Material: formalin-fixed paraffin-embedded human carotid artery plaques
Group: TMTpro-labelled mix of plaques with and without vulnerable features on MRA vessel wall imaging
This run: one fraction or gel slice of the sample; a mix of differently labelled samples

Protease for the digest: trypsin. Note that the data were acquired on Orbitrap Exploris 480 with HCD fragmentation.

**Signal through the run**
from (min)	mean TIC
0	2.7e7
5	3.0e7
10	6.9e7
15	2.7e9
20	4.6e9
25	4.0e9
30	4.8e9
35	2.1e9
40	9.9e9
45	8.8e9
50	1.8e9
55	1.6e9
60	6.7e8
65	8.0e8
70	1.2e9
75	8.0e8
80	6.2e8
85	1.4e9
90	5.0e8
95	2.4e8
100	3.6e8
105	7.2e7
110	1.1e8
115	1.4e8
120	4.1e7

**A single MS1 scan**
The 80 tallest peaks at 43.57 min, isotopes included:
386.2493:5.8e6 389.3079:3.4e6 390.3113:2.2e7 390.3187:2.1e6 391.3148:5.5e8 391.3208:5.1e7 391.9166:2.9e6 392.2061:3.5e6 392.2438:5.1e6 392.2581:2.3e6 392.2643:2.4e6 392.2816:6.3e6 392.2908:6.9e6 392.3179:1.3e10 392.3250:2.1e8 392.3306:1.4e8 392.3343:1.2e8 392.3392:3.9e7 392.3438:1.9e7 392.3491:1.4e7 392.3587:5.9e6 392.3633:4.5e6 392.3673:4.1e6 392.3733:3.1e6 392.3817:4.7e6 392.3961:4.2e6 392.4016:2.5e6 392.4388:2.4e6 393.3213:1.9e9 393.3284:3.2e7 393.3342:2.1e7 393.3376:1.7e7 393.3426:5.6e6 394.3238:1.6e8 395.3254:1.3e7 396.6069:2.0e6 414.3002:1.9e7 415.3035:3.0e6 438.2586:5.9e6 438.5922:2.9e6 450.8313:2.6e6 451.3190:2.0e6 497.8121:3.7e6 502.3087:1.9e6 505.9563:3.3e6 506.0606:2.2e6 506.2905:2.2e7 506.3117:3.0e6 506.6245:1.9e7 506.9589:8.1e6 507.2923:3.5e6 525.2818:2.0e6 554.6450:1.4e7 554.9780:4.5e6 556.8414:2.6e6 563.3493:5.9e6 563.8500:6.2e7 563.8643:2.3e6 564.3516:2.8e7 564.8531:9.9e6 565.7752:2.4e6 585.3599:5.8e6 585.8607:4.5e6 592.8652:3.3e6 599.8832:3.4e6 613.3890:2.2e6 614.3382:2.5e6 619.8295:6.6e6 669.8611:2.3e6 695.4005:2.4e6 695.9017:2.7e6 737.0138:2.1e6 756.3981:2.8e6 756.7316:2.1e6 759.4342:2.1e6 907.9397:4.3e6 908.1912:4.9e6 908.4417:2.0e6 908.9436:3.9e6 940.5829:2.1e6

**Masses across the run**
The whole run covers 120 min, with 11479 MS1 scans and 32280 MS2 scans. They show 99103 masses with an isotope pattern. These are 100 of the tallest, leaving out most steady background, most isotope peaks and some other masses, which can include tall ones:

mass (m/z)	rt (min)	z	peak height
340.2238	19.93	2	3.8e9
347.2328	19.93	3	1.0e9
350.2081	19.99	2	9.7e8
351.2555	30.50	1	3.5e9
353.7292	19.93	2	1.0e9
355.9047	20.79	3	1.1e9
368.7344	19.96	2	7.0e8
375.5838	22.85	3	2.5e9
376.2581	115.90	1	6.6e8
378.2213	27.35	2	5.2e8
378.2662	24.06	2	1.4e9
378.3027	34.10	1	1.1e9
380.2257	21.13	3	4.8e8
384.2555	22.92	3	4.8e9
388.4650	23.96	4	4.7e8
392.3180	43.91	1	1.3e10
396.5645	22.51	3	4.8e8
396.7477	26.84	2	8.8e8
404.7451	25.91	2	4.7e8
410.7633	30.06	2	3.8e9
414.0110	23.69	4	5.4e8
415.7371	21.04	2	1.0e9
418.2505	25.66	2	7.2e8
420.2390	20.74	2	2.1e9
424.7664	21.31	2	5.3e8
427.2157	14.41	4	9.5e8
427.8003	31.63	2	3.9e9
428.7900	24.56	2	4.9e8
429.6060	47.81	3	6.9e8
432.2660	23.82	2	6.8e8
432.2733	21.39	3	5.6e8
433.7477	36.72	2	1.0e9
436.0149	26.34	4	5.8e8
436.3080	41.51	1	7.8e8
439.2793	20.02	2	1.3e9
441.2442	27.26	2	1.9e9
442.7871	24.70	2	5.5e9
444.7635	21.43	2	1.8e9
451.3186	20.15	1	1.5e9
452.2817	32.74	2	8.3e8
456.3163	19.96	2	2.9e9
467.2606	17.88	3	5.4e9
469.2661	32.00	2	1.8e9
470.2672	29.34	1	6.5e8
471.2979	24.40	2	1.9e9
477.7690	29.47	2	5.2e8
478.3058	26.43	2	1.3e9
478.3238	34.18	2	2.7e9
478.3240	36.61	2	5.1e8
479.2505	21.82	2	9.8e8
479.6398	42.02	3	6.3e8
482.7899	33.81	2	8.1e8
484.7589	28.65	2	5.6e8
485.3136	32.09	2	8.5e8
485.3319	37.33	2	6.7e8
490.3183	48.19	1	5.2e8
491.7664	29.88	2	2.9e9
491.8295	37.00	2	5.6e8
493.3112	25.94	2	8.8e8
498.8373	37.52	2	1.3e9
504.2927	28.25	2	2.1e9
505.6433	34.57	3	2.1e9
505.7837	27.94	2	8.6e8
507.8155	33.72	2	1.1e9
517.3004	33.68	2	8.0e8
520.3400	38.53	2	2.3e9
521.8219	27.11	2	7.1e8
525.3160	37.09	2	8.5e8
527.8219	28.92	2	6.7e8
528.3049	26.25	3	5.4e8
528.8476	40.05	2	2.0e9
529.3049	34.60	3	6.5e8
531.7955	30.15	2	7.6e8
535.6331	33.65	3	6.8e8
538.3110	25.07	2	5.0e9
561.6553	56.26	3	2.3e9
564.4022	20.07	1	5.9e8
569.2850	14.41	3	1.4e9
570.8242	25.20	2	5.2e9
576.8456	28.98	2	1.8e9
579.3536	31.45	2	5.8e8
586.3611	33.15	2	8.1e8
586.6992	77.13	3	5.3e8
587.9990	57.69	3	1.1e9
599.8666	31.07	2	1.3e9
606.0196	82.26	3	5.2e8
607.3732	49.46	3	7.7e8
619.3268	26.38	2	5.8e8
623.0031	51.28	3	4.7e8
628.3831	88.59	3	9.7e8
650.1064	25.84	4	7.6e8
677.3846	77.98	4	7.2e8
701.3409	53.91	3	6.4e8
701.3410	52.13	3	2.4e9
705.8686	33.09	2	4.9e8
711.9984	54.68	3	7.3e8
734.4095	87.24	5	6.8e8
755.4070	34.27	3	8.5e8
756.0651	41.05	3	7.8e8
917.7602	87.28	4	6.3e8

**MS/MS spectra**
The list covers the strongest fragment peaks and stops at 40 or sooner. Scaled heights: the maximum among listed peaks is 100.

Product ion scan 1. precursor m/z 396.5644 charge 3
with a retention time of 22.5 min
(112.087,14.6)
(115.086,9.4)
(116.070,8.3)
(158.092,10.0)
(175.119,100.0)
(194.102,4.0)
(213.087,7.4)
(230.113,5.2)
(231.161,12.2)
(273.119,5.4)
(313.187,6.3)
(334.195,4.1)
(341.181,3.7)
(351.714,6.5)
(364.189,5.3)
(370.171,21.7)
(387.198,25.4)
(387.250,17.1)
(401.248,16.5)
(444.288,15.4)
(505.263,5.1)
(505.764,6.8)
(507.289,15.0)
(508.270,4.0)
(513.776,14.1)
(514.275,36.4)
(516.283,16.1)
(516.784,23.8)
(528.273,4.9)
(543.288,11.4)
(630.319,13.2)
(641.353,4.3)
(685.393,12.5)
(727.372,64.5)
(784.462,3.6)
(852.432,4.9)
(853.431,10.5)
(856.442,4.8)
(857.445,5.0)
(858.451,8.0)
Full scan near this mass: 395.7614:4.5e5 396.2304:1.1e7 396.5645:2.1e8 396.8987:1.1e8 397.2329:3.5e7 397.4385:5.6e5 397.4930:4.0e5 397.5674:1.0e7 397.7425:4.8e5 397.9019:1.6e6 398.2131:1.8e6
Peaks accounted for: y1 175.119, y7 727.372, y3 387.198, y3-NH3 370.171, b5++ 401.248, b7++ 507.289, imm R-NH3 112.087, y6 630.319, b4-NH3 685.393, b1++ 231.161, y5 543.288, y1-NH3 158.092, int. PD 213.087, b4++ 351.714, y2-NH3 273.119, y7++ 364.189, y3++ 194.102, int. PSGV 341.181, b5-NH3 784.462
Matches:
  [TMTpro]-RPSGVPDR	confident, 99%
From: Immunoglobulin lambda-1 light chain (P0DOX8) (or a close relative)

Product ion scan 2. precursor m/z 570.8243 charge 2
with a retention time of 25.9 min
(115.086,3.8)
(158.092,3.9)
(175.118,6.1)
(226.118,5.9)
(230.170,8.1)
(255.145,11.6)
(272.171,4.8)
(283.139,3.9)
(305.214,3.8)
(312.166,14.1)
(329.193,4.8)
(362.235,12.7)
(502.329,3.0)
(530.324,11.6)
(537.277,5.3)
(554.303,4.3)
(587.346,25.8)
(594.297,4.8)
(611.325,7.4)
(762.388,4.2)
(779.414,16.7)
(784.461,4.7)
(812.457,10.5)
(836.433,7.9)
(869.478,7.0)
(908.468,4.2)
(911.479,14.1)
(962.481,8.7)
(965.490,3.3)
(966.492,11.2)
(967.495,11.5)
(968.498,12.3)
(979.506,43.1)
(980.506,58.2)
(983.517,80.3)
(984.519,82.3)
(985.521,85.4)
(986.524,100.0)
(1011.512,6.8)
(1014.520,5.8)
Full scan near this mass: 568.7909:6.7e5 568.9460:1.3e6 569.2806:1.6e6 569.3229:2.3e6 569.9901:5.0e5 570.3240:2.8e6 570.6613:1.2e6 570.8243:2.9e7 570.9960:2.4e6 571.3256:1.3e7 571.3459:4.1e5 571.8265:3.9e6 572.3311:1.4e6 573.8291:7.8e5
Peaks accounted for: b4 587.346, y8 779.414, y3-NH3 312.166, b1 362.235, y2-NH3 255.145, b3 530.324, b6 812.457, y6 611.325, b7 869.478, y1 175.118, int. PAG 226.118, y5-NH3 537.277, y6-NH3 594.297, y3 329.193, y2 272.171, a6 784.461, y5 554.303, y8-NH3 762.388, y1-NH3 158.092, int. GPQ 283.139, tag ion 305.214, a3 502.329
Matches:
  [TMTpro]-GPAGPQGPR	confident, 99%
From: Collagen alpha-1(I) chain (COL1A1, P02452)

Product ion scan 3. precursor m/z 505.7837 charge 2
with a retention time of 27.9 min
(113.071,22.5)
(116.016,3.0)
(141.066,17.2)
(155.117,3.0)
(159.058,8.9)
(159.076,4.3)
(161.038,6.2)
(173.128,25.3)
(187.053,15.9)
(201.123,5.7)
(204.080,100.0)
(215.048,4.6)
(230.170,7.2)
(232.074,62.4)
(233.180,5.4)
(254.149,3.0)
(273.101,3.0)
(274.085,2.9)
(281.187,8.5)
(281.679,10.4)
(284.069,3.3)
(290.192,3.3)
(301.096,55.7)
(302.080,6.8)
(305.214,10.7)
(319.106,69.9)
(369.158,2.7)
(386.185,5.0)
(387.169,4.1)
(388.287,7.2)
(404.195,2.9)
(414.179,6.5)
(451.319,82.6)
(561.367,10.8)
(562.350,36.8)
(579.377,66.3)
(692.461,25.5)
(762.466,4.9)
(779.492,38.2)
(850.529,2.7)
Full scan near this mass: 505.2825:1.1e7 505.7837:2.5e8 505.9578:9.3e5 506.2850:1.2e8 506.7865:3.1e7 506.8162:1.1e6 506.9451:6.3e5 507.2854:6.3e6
Peaks accounted for: y1 451.319, b3 319.106, y3 579.377, b3-H2O 301.096, y3-NH3 562.350, y4 692.461, b2-H2O 141.066, y3-H2O 561.367, tag ion 305.214, b4-H2O 414.179, b2 159.076
Matches:
  TGC[Carbamidomethyl]IGAK[TMTpro]	fairly confident, 90%
From: Large ribosomal subunit protein uL5 (RPL11, P62913)

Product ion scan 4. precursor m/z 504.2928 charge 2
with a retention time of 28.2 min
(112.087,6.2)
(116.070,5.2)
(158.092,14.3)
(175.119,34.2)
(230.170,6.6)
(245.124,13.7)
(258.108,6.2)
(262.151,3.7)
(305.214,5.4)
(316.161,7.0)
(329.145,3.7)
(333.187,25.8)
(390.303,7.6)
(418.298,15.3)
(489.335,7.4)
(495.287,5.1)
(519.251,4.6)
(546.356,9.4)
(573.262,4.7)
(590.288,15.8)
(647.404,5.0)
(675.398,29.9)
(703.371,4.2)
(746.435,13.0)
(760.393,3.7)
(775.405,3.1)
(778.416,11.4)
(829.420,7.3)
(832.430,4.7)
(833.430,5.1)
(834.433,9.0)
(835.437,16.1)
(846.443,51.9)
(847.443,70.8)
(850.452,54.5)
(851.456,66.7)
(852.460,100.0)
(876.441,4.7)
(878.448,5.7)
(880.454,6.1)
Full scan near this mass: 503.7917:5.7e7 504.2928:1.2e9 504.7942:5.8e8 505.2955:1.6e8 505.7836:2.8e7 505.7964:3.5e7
Peaks accounted for: y1 175.119, b4 675.398, y3 333.187, y6 590.288, b1 418.298, y1-NH3 158.092, y2-NH3 245.124, b5 746.435, b3 546.356, a1 390.303, b2 489.335, y3-NH3 316.161, int. AGE 258.108, imm R-NH3 112.087, tag ion 305.214, p-H2O++ 495.287, a4 647.404, y6-NH3 573.262, y5 519.251, int. AGEA 329.145, y2 262.151
Matches:
  [TMTpro]-IAGEASR	confident, 99%
From: Histone H2B type 1-H (H2BC9, Q93079) (or a close relative)

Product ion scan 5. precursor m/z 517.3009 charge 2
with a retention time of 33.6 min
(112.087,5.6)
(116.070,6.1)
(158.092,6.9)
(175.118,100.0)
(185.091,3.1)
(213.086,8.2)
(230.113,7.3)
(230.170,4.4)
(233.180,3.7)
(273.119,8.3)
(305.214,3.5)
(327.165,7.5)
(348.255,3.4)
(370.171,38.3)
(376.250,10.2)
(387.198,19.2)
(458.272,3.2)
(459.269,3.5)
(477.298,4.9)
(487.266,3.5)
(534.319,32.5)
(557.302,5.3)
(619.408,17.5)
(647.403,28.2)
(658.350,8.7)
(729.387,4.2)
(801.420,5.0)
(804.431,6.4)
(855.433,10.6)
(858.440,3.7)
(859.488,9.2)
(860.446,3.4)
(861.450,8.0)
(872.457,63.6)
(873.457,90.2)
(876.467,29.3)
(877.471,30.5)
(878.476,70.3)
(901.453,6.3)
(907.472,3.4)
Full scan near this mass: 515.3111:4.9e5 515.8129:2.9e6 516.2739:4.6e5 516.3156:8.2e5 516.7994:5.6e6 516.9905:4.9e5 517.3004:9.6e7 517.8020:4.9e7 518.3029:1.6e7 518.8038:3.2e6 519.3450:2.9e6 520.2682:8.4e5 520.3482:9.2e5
Peaks accounted for: y1 175.118, y3-NH3 370.171, b3 534.319, b4 647.403, y3 387.198, a4 619.408, b1 376.250, b6 859.488, y6 658.350, y2-NH3 273.119, int. PD 213.086, y1-NH3 158.092, imm R-NH3 112.087, y5 557.302, b2 477.298, tag ion 305.214, a1 348.255, int. PD-CO 185.091
Matches:
  [TMTpro]-ATGIPDR	fairly confident, 95%
From: Immunoglobulin kappa variable 3-20 (IGKV3-20, P01619) (or a close relative)

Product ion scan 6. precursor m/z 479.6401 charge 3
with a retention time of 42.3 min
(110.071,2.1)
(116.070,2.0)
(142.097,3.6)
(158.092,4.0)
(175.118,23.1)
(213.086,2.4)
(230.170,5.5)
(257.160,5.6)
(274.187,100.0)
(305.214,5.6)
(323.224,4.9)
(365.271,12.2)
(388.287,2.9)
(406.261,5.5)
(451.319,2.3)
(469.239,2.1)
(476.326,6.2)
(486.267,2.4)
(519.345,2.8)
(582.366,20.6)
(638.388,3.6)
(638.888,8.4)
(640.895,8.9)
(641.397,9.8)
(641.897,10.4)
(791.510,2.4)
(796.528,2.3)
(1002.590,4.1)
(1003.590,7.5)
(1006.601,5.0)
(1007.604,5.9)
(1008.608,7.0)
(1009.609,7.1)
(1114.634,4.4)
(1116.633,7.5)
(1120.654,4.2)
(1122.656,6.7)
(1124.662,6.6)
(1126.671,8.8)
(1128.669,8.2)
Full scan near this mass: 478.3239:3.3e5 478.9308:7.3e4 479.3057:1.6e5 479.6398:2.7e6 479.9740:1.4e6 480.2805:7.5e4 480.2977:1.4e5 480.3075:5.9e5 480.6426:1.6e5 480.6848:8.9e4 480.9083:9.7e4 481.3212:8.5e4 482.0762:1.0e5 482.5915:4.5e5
Peaks accounted for: y2 274.187, y1 175.118, b5++ 582.366, b3++ 476.326, y2-NH3 257.160, tag ion 305.214, b1 406.261, y1-NH3 158.092, b2 519.345, y4 486.267, int. PD 213.086, y4-NH3 469.239
Matches:
  [TMTpro]-TIK[TMTpro]PDVR	fairly confident, 95%
From: Fibronectin (FN1, P02751)

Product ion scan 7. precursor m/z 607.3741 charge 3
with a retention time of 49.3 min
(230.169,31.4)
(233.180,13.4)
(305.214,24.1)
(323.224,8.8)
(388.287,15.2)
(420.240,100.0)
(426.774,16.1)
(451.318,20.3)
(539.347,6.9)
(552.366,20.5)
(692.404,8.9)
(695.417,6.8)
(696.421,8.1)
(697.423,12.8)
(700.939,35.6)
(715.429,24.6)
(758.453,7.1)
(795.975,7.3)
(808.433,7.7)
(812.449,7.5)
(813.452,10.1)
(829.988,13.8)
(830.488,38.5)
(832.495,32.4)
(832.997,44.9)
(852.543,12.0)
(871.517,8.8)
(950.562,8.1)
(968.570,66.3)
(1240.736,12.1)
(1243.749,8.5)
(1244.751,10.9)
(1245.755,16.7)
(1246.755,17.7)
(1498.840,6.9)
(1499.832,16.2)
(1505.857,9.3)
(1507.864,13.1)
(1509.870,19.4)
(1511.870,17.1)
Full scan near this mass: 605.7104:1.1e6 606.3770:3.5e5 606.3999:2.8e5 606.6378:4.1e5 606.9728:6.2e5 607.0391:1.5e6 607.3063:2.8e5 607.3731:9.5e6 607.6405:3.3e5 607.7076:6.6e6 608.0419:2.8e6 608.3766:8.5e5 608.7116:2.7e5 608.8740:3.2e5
Peaks accounted for: b1 420.240, y6 968.570, y7++ 700.939, y3 715.429, tag ion 305.214, y2 552.366, y1 451.318, b2++ 426.774, y3-H2O 697.423, b2 852.543, y5 871.517, y6-H2O 950.562
Matches:
  [TMTpro]-N[Deamidated]K[TMTpro]PGVYTK[TMTpro]	confident, 99%
From: Serine protease 1 (PRSS1, P00760, Bos taurus) (or a close relative), a common contaminant

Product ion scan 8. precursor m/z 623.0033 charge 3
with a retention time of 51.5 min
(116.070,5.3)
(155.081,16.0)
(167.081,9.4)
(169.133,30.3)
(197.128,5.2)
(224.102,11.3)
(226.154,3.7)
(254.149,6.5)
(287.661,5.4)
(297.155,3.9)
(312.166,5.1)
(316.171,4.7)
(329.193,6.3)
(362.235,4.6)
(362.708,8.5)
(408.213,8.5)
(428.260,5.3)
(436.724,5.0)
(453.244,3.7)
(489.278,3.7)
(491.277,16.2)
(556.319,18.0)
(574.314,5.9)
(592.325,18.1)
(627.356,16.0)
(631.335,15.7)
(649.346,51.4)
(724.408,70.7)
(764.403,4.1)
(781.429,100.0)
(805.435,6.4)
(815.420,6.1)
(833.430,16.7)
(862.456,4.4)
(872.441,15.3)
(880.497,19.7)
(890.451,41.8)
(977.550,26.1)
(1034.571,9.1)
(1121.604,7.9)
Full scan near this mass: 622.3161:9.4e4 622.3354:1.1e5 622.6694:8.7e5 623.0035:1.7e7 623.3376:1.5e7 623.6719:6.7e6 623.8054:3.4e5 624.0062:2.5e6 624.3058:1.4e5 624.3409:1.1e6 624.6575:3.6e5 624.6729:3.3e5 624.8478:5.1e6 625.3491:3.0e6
Peaks accounted for: y9 781.429, y8 724.408, b4 649.346, b7 890.451, int. PV-CO 169.133, y11 977.550, y10 880.497, b3 592.325, y6 556.319, b6 833.430, b2 491.277, y7 627.356, int. GP 155.081, b4-H2O 631.335, b7-H2O 872.441, y12 1034.571, y8++ 362.708, y13 1121.604, int. GPV 254.149, a6 805.435, y3 329.193, b6-H2O 815.420, b3-H2O 574.314, y4 428.260, int. PV 197.128, y3-NH3 312.166, b1 362.235, a7 862.456, y9-NH3 764.403, int. PAGA 297.155, y11++ 489.278, int. PAGAVG 453.244
Matches:
  [TMTpro]-GETGPSGPVGPAGAVGPR	confident, 99%
From: Collagen alpha-2(I) chain (COL1A2, P08123)

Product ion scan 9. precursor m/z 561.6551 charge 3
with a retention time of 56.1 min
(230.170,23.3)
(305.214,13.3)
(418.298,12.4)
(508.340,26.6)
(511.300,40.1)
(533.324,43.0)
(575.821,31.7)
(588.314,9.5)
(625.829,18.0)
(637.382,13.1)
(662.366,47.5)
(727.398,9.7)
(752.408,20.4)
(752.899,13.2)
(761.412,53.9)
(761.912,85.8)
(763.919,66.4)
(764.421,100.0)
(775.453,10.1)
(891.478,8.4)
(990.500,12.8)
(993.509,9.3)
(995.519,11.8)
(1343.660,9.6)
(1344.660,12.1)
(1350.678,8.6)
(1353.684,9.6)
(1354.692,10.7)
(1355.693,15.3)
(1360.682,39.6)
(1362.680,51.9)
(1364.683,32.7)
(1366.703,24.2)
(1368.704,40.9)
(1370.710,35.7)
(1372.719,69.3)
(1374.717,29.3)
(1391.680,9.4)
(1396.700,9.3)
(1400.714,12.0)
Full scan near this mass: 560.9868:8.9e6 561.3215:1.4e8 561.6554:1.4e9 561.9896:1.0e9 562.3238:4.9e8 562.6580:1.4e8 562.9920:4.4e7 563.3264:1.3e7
Peaks accounted for: b3 662.366, b2 533.324, y6++ 511.300, y7++ 575.821, y2 508.340, y4 752.408, tag ion 305.214, y3 637.382, b1 418.298, b4 775.453, b7++ 588.314, y5-NH3 891.478
Matches:
  [TMTpro]-LDELRDEGK[TMTpro]	confident, 99%
From: Albumin (ALB, P02768)

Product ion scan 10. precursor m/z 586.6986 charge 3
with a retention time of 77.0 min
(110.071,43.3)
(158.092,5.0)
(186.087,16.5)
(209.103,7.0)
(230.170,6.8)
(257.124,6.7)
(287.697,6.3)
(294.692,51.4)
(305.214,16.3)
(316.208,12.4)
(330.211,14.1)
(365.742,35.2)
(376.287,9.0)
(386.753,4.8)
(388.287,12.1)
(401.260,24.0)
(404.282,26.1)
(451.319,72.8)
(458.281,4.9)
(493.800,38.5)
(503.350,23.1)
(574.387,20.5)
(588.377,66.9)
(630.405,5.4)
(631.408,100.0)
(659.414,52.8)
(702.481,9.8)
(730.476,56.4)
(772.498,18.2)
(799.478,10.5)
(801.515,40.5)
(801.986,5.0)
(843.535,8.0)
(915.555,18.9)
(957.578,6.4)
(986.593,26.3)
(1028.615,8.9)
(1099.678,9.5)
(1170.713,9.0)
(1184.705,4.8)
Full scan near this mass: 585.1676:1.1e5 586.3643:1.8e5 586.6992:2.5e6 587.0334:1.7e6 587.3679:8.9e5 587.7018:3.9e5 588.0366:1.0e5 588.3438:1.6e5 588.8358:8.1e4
Peaks accounted for: b4 631.408, y1 451.319, y2 588.377, b5 730.476, y3 659.414, y2++ 294.692, imm H 110.071, b6 801.515, b8 986.593, b1 404.282, b2 503.350, b3 574.387, b7 915.555, y4 772.498, int. AN 186.087, tag ion 305.214, y3++ 330.211, a5 702.481, b9 1099.678, b10 1170.713, a1 376.287, y7 1028.615, y5 843.535, int. AH 209.103, int. ANA 257.124, y6 957.578, int. AN-CO 158.092, y9 1184.705, y4++ 386.753
Matches:
  [TMTpro]-VVAGVANALAHK[TMTpro]	confident, 99%
From: Hemoglobin subunit beta (HBB, P68871) (or a close relative)

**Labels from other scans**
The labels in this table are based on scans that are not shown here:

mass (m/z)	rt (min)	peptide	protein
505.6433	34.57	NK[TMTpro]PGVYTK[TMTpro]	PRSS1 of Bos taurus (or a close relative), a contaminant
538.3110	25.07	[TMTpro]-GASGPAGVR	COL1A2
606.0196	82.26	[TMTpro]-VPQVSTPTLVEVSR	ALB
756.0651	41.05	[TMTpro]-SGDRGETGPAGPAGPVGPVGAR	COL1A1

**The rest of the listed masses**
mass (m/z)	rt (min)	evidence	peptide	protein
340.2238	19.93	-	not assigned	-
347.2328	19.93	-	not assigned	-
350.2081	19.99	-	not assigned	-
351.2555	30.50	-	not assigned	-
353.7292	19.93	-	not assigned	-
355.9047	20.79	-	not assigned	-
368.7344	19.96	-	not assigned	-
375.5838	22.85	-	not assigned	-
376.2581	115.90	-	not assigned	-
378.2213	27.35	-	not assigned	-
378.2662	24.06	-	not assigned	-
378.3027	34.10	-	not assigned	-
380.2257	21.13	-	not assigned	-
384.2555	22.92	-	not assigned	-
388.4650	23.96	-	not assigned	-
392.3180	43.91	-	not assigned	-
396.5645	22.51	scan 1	[TMTpro]-RPSGVPDR	Immunoglobulin lambda-1 light chain (P0DOX8) (or a close relative)
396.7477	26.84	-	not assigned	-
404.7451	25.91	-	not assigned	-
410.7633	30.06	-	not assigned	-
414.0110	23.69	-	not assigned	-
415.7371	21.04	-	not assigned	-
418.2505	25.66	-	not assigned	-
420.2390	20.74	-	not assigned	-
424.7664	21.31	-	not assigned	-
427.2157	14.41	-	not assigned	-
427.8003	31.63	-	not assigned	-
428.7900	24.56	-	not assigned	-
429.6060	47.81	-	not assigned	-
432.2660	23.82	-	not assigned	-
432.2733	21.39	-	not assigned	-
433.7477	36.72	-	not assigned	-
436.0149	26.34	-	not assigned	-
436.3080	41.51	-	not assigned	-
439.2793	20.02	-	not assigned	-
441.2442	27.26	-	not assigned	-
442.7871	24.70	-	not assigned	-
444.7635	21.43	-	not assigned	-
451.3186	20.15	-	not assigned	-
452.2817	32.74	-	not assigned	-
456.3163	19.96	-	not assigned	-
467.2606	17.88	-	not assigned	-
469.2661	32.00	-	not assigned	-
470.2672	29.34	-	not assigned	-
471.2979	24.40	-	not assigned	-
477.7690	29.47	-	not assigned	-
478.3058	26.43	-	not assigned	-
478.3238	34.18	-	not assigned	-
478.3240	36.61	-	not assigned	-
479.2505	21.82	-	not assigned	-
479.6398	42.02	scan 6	[TMTpro]-TIK[TMTpro]PDVR	FN1
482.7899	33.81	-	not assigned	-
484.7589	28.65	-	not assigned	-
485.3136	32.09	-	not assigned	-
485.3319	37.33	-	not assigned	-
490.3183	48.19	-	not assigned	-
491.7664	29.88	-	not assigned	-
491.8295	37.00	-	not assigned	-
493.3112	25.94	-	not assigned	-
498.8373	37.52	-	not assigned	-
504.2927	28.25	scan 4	[TMTpro]-IAGEASR	H2BC9 (or a close relative)
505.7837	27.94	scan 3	TGC[Carbamidomethyl]IGAK[TMTpro]	RPL11
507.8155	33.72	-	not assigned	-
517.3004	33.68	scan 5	[TMTpro]-ATGIPDR	IGKV3-20 (or a close relative)
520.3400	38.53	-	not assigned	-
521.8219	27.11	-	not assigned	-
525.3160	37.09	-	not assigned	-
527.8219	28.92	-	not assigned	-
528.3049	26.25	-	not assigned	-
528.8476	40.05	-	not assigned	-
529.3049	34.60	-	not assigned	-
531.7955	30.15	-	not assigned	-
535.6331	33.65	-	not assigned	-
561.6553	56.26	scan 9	[TMTpro]-LDELRDEGK[TMTpro]	ALB
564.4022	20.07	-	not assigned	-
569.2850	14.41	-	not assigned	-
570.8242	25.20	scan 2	[TMTpro]-GPAGPQGPR	COL1A1
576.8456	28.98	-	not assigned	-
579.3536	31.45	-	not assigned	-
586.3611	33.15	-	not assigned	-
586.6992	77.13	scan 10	[TMTpro]-VVAGVANALAHK[TMTpro]	HBB (or a close relative)
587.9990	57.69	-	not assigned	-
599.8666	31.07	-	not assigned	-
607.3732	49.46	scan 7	[TMTpro]-N[Deamidated]K[TMTpro]PGVYTK[TMTpro]	PRSS1 of Bos taurus (or a close relative), a contaminant
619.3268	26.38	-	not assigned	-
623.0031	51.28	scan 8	[TMTpro]-GETGPSGPVGPAGAVGPR	COL1A2
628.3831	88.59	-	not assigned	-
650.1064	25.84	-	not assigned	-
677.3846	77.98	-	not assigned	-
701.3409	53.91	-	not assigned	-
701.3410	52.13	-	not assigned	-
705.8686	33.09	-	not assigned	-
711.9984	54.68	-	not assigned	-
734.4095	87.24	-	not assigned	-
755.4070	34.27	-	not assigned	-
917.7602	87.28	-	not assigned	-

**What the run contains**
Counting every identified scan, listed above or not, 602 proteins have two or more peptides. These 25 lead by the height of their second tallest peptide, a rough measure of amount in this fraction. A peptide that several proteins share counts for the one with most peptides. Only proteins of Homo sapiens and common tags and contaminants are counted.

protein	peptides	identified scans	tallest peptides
Histone H2B type 1-H (H2BC9, Q93079) (or a close relative)	7	10	2.1e9 1.8e9 2.8e7
Collagen alpha-1(I) chain (COL1A1, P02452)	46	77	5.2e9 7.8e8 3.9e8
Albumin (ALB, P02768)	59	91	2.3e9 5.2e8 3.9e8
Collagen alpha-2(I) chain (COL1A2, P08123)	26	32	5.0e9 4.7e8 3.6e8
Serine protease 1 (PRSS1, P00760, Bos taurus), a common contaminant	27	109	2.1e9 3.8e8 3.7e8
Myosin-11 (MYH11, P35749)	46	50	3.2e8 2.4e8 1.3e8
Hemoglobin subunit beta (HBB, P68871)	18	28	5.3e8 2.3e8 4.5e7
Transgelin (TAGLN, Q01995)	15	30	2.7e8 2.1e8 1.2e8
Collagen alpha-1(III) chain (COL3A1, P02461)	16	25	3.1e8 1.8e8 4.5e7
Vimentin (VIM, P08670)	55	86	1.7e8 1.6e8 9.4e7
Filamin-A (FLNA, P21333)	46	66	3.0e8 1.6e8 4.9e7
Myosin-9 (MYH9, P35579)	37	43	4.2e8 1.6e8 6.7e7
Keratin, type I cytoskeletal 9 (KRT9, P35527), a common contaminant	28	45	1.8e8 1.5e8 1.3e8
Fibrinogen alpha chain (FGA, P02671)	29	61	2.2e8 1.4e8 2.4e7
Collagen alpha-3(VI) chain (COL6A3, P12111)	61	80	1.4e8 1.2e8 1.1e8
Neutrophil defensin 3 (DEFA3, P59666) (or a close relative)	4	6	1.5e8 1.2e8 1.0e7
Keratin, type II cytoskeletal 1 (KRT1, P04264), a common contaminant	39	51	3.4e8 1.0e8 7.1e7
Alpha-2-macroglobulin (A2M, P01023)	25	46	1.1e8 9.9e7 2.0e7
Vinculin (VCL, P18206)	29	33	1.5e8 9.8e7 2.2e7
Keratin, type I cytoskeletal 10 (KRT10, P13645), a common contaminant	23	28	1.1e8 9.8e7 2.9e7
Fibronectin (FN1, P02751)	54	84	6.3e8 8.4e7 6.1e7
Immunoglobulin mu heavy chain (P0DOX6)	13	27	1.3e8 8.1e7 1.1e7
Caldesmon (CALD1, Q05682)	18	23	1.7e8 7.6e7 1.5e7
Apolipoprotein E (APOE, P02649)	22	30	8.0e7 7.4e7 4.1e7
Serum amyloid P-component (APCS, P02743)	5	9	1.7e8 7.3e7 1.5e6